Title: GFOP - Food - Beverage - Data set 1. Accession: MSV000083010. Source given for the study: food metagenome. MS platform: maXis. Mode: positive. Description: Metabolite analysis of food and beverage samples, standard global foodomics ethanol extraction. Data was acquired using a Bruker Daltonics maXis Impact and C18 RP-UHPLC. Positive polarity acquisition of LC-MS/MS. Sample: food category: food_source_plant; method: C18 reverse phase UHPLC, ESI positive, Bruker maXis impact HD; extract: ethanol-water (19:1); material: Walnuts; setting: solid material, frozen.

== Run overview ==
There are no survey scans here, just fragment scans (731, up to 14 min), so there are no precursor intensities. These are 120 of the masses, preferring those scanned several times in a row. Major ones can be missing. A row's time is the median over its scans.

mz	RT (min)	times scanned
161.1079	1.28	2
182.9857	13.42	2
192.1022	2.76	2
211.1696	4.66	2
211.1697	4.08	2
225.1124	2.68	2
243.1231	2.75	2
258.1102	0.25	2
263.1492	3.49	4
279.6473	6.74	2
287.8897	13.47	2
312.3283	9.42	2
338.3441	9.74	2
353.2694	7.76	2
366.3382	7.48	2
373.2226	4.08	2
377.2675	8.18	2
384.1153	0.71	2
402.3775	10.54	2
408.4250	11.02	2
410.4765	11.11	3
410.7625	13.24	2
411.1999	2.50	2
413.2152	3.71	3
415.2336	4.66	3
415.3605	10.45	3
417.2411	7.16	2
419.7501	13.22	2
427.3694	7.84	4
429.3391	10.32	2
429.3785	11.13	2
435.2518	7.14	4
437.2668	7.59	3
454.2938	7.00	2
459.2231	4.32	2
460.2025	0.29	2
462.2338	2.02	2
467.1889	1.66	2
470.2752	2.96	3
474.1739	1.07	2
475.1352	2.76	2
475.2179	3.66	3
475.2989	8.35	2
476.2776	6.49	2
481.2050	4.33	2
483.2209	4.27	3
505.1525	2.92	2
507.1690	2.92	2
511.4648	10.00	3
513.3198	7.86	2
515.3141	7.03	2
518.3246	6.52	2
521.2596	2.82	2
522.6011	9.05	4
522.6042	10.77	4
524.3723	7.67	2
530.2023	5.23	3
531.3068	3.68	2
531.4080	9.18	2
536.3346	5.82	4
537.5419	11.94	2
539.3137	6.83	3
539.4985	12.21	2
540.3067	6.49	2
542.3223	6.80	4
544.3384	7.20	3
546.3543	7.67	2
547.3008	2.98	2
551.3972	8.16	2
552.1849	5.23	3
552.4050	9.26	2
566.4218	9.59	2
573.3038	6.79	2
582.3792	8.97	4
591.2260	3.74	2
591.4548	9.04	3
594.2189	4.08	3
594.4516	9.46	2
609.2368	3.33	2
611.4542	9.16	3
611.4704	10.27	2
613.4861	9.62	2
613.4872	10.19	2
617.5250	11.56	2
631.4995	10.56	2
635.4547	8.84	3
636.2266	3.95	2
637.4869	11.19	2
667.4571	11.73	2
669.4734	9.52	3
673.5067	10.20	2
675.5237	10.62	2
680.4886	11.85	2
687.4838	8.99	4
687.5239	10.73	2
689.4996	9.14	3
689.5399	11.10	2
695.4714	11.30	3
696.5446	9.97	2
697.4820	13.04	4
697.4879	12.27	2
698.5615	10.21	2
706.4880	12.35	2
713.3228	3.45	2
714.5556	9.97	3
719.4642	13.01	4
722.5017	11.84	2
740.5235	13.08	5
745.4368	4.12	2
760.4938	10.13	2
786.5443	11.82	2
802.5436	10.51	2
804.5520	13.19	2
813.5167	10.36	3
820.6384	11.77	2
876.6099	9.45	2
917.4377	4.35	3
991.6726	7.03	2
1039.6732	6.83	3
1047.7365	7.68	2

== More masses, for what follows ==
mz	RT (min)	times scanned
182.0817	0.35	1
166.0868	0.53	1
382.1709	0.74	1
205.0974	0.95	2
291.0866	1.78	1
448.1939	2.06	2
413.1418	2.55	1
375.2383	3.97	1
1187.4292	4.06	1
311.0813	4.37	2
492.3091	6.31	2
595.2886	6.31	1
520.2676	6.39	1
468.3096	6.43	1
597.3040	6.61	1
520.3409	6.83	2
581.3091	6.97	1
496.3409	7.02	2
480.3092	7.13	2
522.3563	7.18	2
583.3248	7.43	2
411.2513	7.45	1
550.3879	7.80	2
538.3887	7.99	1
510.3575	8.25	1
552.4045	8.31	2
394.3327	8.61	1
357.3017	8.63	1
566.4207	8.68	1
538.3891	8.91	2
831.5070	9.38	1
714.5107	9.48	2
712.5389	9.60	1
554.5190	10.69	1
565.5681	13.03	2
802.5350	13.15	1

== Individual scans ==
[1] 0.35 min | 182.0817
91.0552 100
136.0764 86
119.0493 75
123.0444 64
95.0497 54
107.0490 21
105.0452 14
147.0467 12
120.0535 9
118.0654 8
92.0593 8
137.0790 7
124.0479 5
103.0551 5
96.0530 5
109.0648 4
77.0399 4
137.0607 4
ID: Level 2: Tyrosine | C9H11NO3 | [M+H]+ | NC(Cc1ccc(O)cc1)C(=O)O.
Annotated peaks:
  91.0552: C7H7+ benzyl/tropylium
  95.0497: C6H7O+ (*c1ccc(O)cc1)
  103.0551: C8H7+ (CH5NO3 lost)
  107.0490: C7H7O+ hydroxybenzyl
  109.0648: C7H9O+ (*Cc1ccc(O)cc1)
  118.0654: C8H8N+ (CH2O2 + H2O lost)
  119.0493: C8H7O+ (CH5NO2 lost)
  123.0444: C7H7O2+ (C2H5NO lost)
  136.0764: C8H10NO+ tyrosine immonium
  137.0607: C8H9O2+ (CH3NO lost)

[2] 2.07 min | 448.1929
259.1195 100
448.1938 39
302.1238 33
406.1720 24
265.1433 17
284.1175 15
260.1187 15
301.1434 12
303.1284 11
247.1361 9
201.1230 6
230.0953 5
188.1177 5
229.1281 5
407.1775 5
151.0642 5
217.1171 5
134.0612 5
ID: Tentatively NC1=NC2NCC(CNc3ccc(C(=O)NC(CCC(=O)O)C(=O)O)cc3)NC2C(=O)N1 (C19H25N7O6, [M+H]+). Class: Carboxylic acids and derivatives.
Candidates for C19H25N7O6 [M+H]+, with the chance of each:
  NC1=NC2NCC(CNc3ccc(C(=O)NC(CCC(=O)O)C(=O)O)cc3)NC2C(=O)N1, p=58%
  other, p=42%
Annotated peaks:
  134.0612: C8H8NO+
  260.1187: C17H14N3+
  284.1175: C16H16N2O3+•
  302.1238: C11H18N4O6+•
  406.1720: C18H24N5O6+ (CH2N2 lost)
  448.1938: C19H26N7O6+ precursor

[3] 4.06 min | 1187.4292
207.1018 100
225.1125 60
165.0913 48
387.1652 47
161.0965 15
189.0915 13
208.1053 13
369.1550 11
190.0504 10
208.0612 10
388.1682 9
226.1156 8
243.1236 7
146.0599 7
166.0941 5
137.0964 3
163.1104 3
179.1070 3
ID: [2M+H]+ of C28H35NO13; a weak lead is CC(=CC=CCC(C)C(O)CC(=O)O)C(=O)OCC1OC(OC2(C(=O)O)CC(=O)Nc3ccccc32)C(O)C(O)C1O or something close to it. This ion alone may not settle the call.
Annotated peaks:
  146.0599: C9H8NO+
  161.0965: C11H13O+
  165.0913: C10H13O2+
  189.0915: C12H13O2+
  190.0504: C10H8NO3+
  207.1018: C12H15O3+
  208.0612: C10H10NO4+
  225.1125: C12H17O4+
  243.1236: C12H19O5+
  369.1550: C18H25O8+
  387.1652: C18H27O9+

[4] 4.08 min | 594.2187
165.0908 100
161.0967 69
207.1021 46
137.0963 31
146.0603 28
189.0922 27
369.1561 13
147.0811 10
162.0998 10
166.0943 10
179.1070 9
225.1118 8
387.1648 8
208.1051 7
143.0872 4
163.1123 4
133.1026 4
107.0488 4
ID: Comes out with scan 3, and together they fit one molecule, C28H35NO13, as [2M+H]+ there and [M+H]+ here. Likely CC(=CC=CCC(C)C(O)CC(=O)O)C(=O)OCC1OC(OC2(C(=O)O)CC(=O)Nc3ccccc32)C(O)C(O)C1O or a close isomer (C28H35NO13, [M+H]+).
Annotated peaks:
  137.0963: C9H13O+
  146.0603: C9H8NO+
  147.0811: C10H11O+
  161.0967: C11H13O+
  165.0908: C10H13O2+
  179.1070: C11H15O2+
  189.0922: C12H13O2+
  207.1021: C12H15O3+
  369.1561: C18H25O8+
  387.1648: C18H27O9+

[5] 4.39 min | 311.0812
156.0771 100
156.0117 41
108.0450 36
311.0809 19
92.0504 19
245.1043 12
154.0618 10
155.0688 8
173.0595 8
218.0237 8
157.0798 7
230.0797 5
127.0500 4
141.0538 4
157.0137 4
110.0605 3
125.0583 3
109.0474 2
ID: Likely Sulfadimethoxine, COc1cc(NS(=O)(=O)c2ccc(N)cc2)nc(OC)n1 (C12H14N4O4S, [M+H]+). Class: Benzene and substituted derivatives.
Candidates for C12H14N4O4S [M+H]+, with the chance of each:
  Sulfadimethoxine, COc1cc(NS(=O)(=O)c2ccc(N)cc2)nc(OC)n1, p=79%
  sulphamoprine, COc1cc(OC)nc(NS(=O)(=O)c2ccc(N)cc2)n1, p=9%
  Sulfadoxine, COc1ncnc(NS(=O)(=O)c2ccc(N)cc2)c1OC, p=5%
  other, p=7%
Annotated peaks:
  92.0504: C6H6N+ (*c1ccc(N)cc1)
  108.0450: C6H6NO+
  127.0500: C5H7N2O2+
  154.0618: C6H8N3O2+ (*Nc1cc(OC)nc(OC)n1)
  156.0117: C6H6NO2S+ (*S(=O)(=O)c1ccc(N)cc1)
  156.0771: C6H10N3O2+ (*Nc1cc(OC)nc(OC)n1)
  218.0237: C6H8N3O4S+ (*S(=O)(=O)Nc1cc(OC)nc(OC)n1)
  245.1043: C12H13N4O2+ (H2O2S lost)
  311.0809: C12H15N4O4S+ precursor

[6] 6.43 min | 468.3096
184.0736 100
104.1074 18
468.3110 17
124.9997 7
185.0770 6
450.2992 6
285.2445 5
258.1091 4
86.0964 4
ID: Fragments are those of a lysophosphatidylcholine. Mass fits LPC 14:0, C22H46NO7P, as [M+H]+. Branching and the place of the chain on the backbone are not determined.
Annotated peaks:
  104.1074: C5H14NO+
  124.9997: C2H6O4P+
  184.0736: C5H15NO4P+
  285.2445: C17H33O3+
  450.2992: C22H45NO6P+ (H2O lost)
  468.3110: C22H47NO7P+ precursor

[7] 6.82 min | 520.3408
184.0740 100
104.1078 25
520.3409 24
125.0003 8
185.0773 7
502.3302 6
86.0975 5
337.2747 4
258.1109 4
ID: [M+H]+ of LPC 18:2, C26H50NO7P (rule-based lipid annotation).
Annotated peaks:
  86.0975: C5H12N+
  104.1078: C5H14NO+
  125.0003: C2H6O4P+
  184.0740: C5H15NO4P+
  337.2747: C21H37O3+
  502.3302: C26H49NO6P+ (H2O lost)
  520.3409: C26H51NO7P+ precursor

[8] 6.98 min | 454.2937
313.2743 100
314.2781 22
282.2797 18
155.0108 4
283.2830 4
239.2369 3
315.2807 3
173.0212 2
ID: [M+H]+ of LPE 16:0, C21H44NO7P (rule-based lipid annotation).
Annotated peaks:
  282.2797: C18H36NO+
  313.2743: C19H37O3+

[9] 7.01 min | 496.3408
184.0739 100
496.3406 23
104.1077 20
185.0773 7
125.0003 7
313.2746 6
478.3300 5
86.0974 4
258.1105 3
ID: LPC 16:0, C24H50NO7P, [M+H]+; lysophosphatidylcholine by its class-specific fragments.
Annotated peaks:
  104.1077: C5H14NO+
  125.0003: C2H6O4P+
  184.0739: C5H15NO4P+
  313.2746: C19H37O3+
  478.3300: C24H49NO6P+ (H2O lost)
  496.3406: C24H51NO7P+ precursor

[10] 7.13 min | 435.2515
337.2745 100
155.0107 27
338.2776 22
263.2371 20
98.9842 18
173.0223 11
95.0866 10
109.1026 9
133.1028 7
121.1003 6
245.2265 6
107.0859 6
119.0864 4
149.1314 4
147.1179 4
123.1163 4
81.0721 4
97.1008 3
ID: A weak lead: LPA 18:2, C21H39O7P, [M+H]+.
Annotated peaks:
  95.0866: C7H11+
  98.9842: H4O4P+
  107.0859: C8H11+
  119.0864: C9H11+
  147.1179: C11H15+
  155.0107: C3H8O5P+
  173.0223: C3H10O6P+
  245.2265: C18H29+
  263.2371: C18H31O+
  337.2745: C21H37O3+ (H3PO4 lost)

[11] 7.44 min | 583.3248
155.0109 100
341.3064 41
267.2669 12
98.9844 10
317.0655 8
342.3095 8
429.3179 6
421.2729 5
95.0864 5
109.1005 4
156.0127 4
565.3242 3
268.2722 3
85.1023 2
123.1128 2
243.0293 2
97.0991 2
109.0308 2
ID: Probably LPI 18:0, C27H53O12P, as [M+H-H2O]+.
Annotated peaks:
  95.0864: C7H11+
  98.9844: H4O4P+
  155.0109: C3H8O5P+
  341.3064: C21H41O3+
  421.2729: C21H42O6P+

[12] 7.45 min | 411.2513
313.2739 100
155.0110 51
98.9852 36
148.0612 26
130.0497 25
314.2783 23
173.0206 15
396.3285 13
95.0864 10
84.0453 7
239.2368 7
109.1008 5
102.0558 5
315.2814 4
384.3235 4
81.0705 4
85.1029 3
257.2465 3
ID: A weak lead: LPA 16:0, C19H39O7P, [M+H]+. This ion alone may not settle the call.
Annotated peaks:
  95.0864: C7H11+
  98.9852: H4O4P+
  109.1008: C8H13+
  155.0110: C3H8O5P+
  173.0206: C3H10O6P+
  239.2368: C16H31O+
  313.2739: C19H37O3+ (H3PO4 lost)

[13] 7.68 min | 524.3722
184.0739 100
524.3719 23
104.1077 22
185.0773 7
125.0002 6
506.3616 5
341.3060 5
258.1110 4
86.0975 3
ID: Fragments are those of a lysophosphatidylcholine. Mass fits LPC 18:0, C26H54NO7P, as [M+H]+. Branching and the place of the chain on the backbone are not determined.
Annotated peaks:
  104.1077: C5H14NO+
  125.0002: C2H6O4P+
  184.0739: C5H15NO4P+
  341.3060: C21H41O3+
  506.3616: C26H53NO6P+ (H2O lost)
  524.3719: C26H55NO7P+ precursor

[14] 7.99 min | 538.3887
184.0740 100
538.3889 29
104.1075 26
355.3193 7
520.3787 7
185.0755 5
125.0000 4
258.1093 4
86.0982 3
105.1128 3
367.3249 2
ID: LPC 19:0, C27H56NO7P, [M+H]+; lysophosphatidylcholine by its class-specific fragments.
Annotated peaks:
  104.1075: C5H14NO+
  125.0000: C2H6O4P+
  184.0740: C5H15NO4P+
  520.3787: C27H55NO6P+ (H2O lost)
  538.3889: C27H57NO7P+ precursor

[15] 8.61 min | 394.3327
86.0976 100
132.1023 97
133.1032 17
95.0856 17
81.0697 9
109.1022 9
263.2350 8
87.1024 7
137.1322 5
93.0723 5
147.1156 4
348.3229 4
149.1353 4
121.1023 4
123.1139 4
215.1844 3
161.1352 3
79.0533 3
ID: Probably FA 18:2 amide of leucine, C24H43NO3, as [M+H]+. This scan alone may not settle the call.
Annotated peaks:
  81.0697: C6H9+
  86.0976: C5H12N+
  95.0856: C7H11+
  109.1022: C8H13+
  121.1023: C9H13+
  132.1023: C6H14NO2+
  137.1322: C10H17+

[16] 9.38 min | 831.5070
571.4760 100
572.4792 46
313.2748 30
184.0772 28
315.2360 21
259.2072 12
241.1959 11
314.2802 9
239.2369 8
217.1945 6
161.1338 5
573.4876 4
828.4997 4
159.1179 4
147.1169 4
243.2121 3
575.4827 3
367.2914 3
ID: A weak lead: PI 34:4, C43H75O13P, [M+H]+.
Annotated peaks:
  161.1338: C12H17+
  239.2369: C16H31O+
  241.1959: C18H25+
  259.2072: C18H27O+
  313.2748: C19H37O3+
  571.4760: C37H63O4+
  573.4876: C37H65O4+

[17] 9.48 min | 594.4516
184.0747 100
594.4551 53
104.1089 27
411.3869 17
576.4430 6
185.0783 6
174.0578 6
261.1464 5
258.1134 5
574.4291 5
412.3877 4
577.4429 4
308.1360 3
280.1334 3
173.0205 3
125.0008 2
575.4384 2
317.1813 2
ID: LPC 23:0, C31H64NO7P, [M+H]+; lysophosphatidylcholine by its class-specific fragments.
Annotated peaks:
  184.0747: C5H15NO4P+
  411.3869: C29H49N+•
  576.4430: C31H63NO6P+ (H2O lost)
  594.4551: C31H65NO7P+ precursor

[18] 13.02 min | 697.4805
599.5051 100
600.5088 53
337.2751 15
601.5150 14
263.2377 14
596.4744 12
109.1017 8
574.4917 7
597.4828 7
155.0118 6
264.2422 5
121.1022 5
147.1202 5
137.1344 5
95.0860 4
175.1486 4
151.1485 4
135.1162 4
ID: A weak lead: PA 36:4, C39H69O8P, [M+H]+. This scan alone may not settle the call.
Annotated peaks:
  95.0860: C7H11+
  109.1017: C8H13+
  121.1022: C9H13+
  151.1485: C11H19+
  155.0118: C3H8O5P+
  175.1486: C13H19+
  263.2377: C18H31O+
  337.2751: C21H37O3+
  599.5051: C39H67O4+ (H3PO4 lost)

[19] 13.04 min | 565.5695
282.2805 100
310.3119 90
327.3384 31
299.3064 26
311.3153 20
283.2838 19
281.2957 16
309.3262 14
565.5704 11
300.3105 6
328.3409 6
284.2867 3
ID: [M+H]+ of C36H72N2O2; a weak lead is N-[2-(hexadecanoylamino)ethyl]octadecanamide, CCCCCCCCCCCCCCCCCC(=O)NCCNC(=O)CCCCCCCCCCCCCCC or something close to it.
Annotated peaks:
  281.2957: C18H37N2+
  282.2805: C18H36NO+
  299.3064: C18H39N2O+
  309.3262: C20H41N2+
  310.3119: C20H40NO+
  327.3384: C20H43N2O+
  565.5704: C36H73N2O2+ precursor

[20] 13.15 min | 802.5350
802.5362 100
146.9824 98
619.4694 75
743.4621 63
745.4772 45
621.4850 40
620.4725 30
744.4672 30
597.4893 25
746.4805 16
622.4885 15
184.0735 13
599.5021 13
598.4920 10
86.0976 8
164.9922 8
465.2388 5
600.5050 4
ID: [M+Na]+ of PC 36:5, C44H78NO8P.
Annotated peaks:
  86.0976: C5H12N+
  146.9824: C2H5NaO4P+
  164.9922: C2H7NaO5P+
  465.2388: C23H39NaO6P+
  599.5021: C37H68NaO4+
  743.4621: C41H69NaO8P+ (C3H9N lost)
  745.4772: C41H71NaO8P+ (C3H7N lost)
  802.5362: C44H78NNaO8P+ precursor

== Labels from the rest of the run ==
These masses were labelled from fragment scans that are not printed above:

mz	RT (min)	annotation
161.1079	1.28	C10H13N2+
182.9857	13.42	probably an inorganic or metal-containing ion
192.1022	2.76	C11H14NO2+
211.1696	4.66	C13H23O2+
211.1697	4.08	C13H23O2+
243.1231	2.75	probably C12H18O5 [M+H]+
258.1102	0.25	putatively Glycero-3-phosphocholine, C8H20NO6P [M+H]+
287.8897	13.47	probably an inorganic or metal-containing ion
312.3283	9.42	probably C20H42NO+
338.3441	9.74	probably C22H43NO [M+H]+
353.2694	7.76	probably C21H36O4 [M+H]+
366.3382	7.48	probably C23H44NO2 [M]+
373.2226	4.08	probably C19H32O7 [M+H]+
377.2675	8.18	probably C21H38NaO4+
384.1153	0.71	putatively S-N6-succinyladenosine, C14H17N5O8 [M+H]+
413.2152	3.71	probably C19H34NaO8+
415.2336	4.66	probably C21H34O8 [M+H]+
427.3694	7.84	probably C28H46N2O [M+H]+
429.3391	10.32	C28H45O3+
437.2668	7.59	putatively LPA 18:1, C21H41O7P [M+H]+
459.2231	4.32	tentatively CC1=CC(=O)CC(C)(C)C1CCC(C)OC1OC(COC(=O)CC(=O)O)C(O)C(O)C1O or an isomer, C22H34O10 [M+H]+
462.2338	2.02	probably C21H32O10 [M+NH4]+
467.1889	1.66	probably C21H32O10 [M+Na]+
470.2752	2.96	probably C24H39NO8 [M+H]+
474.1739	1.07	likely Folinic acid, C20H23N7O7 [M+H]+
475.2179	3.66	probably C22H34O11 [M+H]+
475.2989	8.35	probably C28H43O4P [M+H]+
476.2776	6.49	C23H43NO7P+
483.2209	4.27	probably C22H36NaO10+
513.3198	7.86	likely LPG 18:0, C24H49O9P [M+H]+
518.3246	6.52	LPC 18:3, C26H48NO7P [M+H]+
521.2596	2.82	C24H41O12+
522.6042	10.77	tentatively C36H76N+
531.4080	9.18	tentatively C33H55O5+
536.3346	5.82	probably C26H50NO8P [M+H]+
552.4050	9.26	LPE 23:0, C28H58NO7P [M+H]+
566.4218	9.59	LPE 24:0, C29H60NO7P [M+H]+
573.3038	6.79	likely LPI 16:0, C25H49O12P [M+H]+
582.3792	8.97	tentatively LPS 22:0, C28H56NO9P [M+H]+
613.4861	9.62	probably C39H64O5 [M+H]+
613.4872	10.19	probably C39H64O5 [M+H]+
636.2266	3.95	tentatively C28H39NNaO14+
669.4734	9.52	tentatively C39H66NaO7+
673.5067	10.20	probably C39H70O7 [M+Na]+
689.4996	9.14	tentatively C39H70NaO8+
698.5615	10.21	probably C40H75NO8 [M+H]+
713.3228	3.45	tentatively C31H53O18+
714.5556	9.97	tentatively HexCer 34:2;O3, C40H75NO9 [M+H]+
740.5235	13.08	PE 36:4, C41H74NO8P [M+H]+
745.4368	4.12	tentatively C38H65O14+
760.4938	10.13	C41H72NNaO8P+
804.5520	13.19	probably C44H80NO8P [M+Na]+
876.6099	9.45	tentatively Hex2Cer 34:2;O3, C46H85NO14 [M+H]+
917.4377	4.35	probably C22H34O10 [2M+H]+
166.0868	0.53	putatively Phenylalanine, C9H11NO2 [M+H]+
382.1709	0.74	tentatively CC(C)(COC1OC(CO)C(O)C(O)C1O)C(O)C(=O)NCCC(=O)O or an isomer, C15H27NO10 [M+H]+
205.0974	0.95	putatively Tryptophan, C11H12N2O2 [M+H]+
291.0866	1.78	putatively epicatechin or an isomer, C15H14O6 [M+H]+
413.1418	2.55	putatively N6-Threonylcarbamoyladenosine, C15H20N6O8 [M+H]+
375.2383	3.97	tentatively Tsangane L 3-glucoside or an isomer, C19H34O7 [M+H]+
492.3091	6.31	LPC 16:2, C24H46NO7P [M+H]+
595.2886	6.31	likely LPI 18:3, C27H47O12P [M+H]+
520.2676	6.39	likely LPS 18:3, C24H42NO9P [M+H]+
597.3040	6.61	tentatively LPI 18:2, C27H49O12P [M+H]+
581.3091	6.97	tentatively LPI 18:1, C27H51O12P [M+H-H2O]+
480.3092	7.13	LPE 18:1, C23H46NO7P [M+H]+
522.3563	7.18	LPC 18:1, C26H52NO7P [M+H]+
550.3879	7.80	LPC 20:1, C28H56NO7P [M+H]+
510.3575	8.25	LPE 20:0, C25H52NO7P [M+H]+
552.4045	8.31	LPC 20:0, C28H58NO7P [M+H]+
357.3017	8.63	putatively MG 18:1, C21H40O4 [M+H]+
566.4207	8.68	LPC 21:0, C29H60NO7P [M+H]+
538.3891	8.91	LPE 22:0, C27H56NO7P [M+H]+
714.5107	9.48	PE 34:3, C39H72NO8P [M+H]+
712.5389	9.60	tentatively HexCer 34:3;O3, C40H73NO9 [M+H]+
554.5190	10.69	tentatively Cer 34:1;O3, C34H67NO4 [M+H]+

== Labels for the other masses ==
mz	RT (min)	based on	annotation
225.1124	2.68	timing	probably [M+H-H2O]+ of the molecule that gives 243.1231 (C12H18O5)
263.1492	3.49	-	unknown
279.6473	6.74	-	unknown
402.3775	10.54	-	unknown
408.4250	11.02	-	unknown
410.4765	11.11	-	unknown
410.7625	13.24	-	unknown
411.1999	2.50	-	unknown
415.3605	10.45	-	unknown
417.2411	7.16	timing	probably [M+H-H2O]+ of the molecule that gives 435.2518 (tentatively LPA 18:2)
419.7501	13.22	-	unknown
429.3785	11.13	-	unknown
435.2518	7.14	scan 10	tentatively LPA 18:2, C21H39O7P [M+H]+
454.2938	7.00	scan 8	LPE 16:0, C21H44NO7P [M+H]+
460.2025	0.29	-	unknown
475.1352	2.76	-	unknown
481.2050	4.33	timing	probably [M+Na]+ of the molecule that gives 459.2231 (C22H34O10)
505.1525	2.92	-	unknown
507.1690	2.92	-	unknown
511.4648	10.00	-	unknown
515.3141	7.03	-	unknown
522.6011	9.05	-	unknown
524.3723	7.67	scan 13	LPC 18:0, C26H54NO7P [M+H]+
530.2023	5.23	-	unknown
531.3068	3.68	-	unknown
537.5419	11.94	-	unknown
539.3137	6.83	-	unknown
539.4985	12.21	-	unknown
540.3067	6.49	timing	probably [M+Na]+ of the molecule that gives 518.3246 (LPC 18:3)
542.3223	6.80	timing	probably [M+Na]+ of the molecule that gives 520.3409 (LPC 18:2)
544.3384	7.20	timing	probably [M+Na]+ of the molecule that gives 522.3563 (LPC 18:1)
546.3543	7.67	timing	probably [M+Na]+ of the molecule that gives 524.3723 (LPC 18:0)
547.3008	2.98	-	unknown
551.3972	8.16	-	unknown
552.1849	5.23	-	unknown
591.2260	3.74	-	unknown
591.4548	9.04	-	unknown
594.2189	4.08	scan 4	likely CC(=CC=CCC(C)C(O)CC(=O)O)C(=O)OCC1OC(OC2(C(=O)O)CC(=O)Nc3ccccc32)C(O)C(O)C1O or an isomer, C28H35NO13 [M+H]+
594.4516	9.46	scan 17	LPC 23:0, C31H64NO7P [M+H]+
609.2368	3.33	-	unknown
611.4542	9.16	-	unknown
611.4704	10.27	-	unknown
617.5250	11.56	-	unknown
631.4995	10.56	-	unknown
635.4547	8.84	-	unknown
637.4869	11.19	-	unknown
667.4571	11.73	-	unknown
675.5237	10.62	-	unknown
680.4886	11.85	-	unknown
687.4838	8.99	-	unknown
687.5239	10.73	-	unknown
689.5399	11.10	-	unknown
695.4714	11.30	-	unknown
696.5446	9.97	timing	probably [M+H-H2O]+ of the molecule that gives 714.5556 (tentatively HexCer 34:2;O3)
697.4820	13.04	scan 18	tentatively PA 36:4, C39H69O8P [M+H]+
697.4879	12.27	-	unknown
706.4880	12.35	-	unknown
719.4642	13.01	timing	probably [M+Na]+ of the molecule that gives 697.4820 (tentatively PA 36:4)
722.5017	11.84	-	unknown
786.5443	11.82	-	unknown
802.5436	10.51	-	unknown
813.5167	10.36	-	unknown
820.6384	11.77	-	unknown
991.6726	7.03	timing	probably [2M+H]+ of the molecule that gives 496.3409 (LPC 16:0)
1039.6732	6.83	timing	probably [2M+H]+ of the molecule that gives 520.3409 (LPC 18:2)
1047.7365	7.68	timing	probably [2M+H]+ of the molecule that gives 524.3723 (LPC 18:0)
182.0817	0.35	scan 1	putatively Tyrosine, C9H11NO3 [M+H]+
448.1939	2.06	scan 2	tentatively NC1=NC2NCC(CNc3ccc(C(=O)NC(CCC(=O)O)C(=O)O)cc3)NC2C(=O)N1, C19H25N7O6 [M+H]+
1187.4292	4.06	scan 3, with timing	probably [2M+H]+ of the molecule that gives 594.2189 (C28H35NO13)
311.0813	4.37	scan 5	likely Sulfadimethoxine, C12H14N4O4S [M+H]+, often an added standard
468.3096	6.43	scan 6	LPC 14:0, C22H46NO7P [M+H]+
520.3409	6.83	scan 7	LPC 18:2, C26H50NO7P [M+H]+
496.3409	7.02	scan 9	LPC 16:0, C24H50NO7P [M+H]+
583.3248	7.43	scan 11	likely LPI 18:0, C27H53O12P [M+H-H2O]+
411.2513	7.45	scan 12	tentatively LPA 16:0, C19H39O7P [M+H]+
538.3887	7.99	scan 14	LPC 19:0, C27H56NO7P [M+H]+
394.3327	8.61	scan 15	likely FA 18:2 amide of leucine, C24H43NO3 [M+H]+
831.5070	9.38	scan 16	tentatively PI 34:4, C43H75O13P [M+H]+
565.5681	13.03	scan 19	tentatively N-[2-(hexadecanoylamino)ethyl]octadecanamide or an isomer, C36H72N2O2 [M+H]+, usually a lab contaminant
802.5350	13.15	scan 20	PC 36:5, C44H78NO8P [M+Na]+

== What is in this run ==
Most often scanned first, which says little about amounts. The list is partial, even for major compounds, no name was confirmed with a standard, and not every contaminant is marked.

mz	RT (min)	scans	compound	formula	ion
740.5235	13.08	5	PE 36:4	C41H74NO8P	[M+H]+
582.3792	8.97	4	tentatively LPS 22:0	C28H56NO9P	[M+H]+
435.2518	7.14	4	tentatively LPA 18:2	C21H39O7P	[M+H]+
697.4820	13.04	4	tentatively PA 36:4	C39H69O8P	[M+H]+
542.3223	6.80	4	LPC 18:2	C26H50NO7P	probably [M+Na]+
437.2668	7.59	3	putatively LPA 18:1	C21H41O7P	[M+H]+
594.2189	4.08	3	likely CC(=CC=CCC(C)C(O)CC(=O)O)C(=O)OCC1OC(OC2(C(=O)O)CC(=O)Nc3ccccc32)C(O)C(O)C1O or an isomer	C28H35NO13	[M+H]+
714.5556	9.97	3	tentatively HexCer 34:2;O3	C40H75NO9	[M+H]+
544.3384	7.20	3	LPC 18:1	C26H52NO7P	probably [M+Na]+
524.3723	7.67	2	LPC 18:0	C26H54NO7P	[M+H]+
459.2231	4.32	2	tentatively CC1=CC(=O)CC(C)(C)C1CCC(C)OC1OC(COC(=O)CC(=O)O)C(O)C(O)C1O or an isomer	C22H34O10	[M+H]+
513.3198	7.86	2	likely LPG 18:0	C24H49O9P	[M+H]+
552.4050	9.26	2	LPE 23:0	C28H58NO7P	[M+H]+
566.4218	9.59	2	LPE 24:0	C29H60NO7P	[M+H]+
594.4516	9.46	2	LPC 23:0	C31H64NO7P	[M+H]+
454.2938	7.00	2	LPE 16:0	C21H44NO7P	[M+H]+
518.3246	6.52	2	LPC 18:3	C26H48NO7P	[M+H]+
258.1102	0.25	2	putatively Glycero-3-phosphocholine	C8H20NO6P	[M+H]+
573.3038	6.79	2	likely LPI 16:0	C25H49O12P	[M+H]+
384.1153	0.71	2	putatively S-N6-succinyladenosine	C14H17N5O8	[M+H]+
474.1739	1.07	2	likely Folinic acid	C20H23N7O7	[M+H]+
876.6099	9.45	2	tentatively Hex2Cer 34:2;O3	C46H85NO14	[M+H]+
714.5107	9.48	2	PE 34:3	C39H72NO8P	[M+H]+
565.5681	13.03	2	tentatively N-[2-(hexadecanoylamino)ethyl]octadecanamide or an isomer, usually a lab contaminant	C36H72N2O2	[M+H]+
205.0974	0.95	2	putatively Tryptophan	C11H12N2O2	[M+H]+
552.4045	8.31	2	LPC 20:0	C28H58NO7P	[M+H]+
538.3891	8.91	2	LPE 22:0	C27H56NO7P	[M+H]+
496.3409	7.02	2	LPC 16:0	C24H50NO7P	[M+H]+
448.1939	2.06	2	tentatively NC1=NC2NCC(CNc3ccc(C(=O)NC(CCC(=O)O)C(=O)O)cc3)NC2C(=O)N1	C19H25N7O6	[M+H]+
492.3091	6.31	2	LPC 16:2	C24H46NO7P	[M+H]+
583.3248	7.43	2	likely LPI 18:0	C27H53O12P	[M+H-H2O]+
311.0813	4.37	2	likely Sulfadimethoxine, often an added standard	C12H14N4O4S	[M+H]+
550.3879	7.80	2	LPC 20:1	C28H56NO7P	[M+H]+
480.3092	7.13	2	LPE 18:1	C23H46NO7P	[M+H]+
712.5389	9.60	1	tentatively HexCer 34:3;O3	C40H73NO9	[M+H]+
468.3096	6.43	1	LPC 14:0	C22H46NO7P	[M+H]+
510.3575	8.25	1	LPE 20:0	C25H52NO7P	[M+H]+
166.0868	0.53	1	putatively Phenylalanine	C9H11NO2	[M+H]+
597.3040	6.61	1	tentatively LPI 18:2	C27H49O12P	[M+H]+
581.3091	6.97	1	tentatively LPI 18:1	C27H51O12P	[M+H-H2O]+
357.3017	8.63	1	putatively MG 18:1	C21H40O4	[M+H]+
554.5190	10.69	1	tentatively Cer 34:1;O3	C34H67NO4	[M+H]+
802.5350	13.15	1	PC 36:5	C44H78NO8P	[M+Na]+
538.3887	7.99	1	LPC 19:0	C27H56NO7P	[M+H]+
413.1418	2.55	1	putatively N6-Threonylcarbamoyladenosine	C15H20N6O8	[M+H]+
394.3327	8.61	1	likely FA 18:2 amide of leucine	C24H43NO3	[M+H]+
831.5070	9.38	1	tentatively PI 34:4	C43H75O13P	[M+H]+
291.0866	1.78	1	putatively epicatechin or an isomer	C15H14O6	[M+H]+
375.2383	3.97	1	tentatively Tsangane L 3-glucoside or an isomer	C19H34O7	[M+H]+
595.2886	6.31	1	likely LPI 18:3	C27H47O12P	[M+H]+
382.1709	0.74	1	tentatively CC(C)(COC1OC(CO)C(O)C(O)C1O)C(O)C(=O)NCCC(=O)O or an isomer	C15H27NO10	[M+H]+
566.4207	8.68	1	LPC 21:0	C29H60NO7P	[M+H]+
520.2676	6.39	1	likely LPS 18:3	C24H42NO9P	[M+H]+
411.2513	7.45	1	tentatively LPA 16:0	C19H39O7P	[M+H]+
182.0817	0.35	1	putatively Tyrosine	C9H11NO3	[M+H]+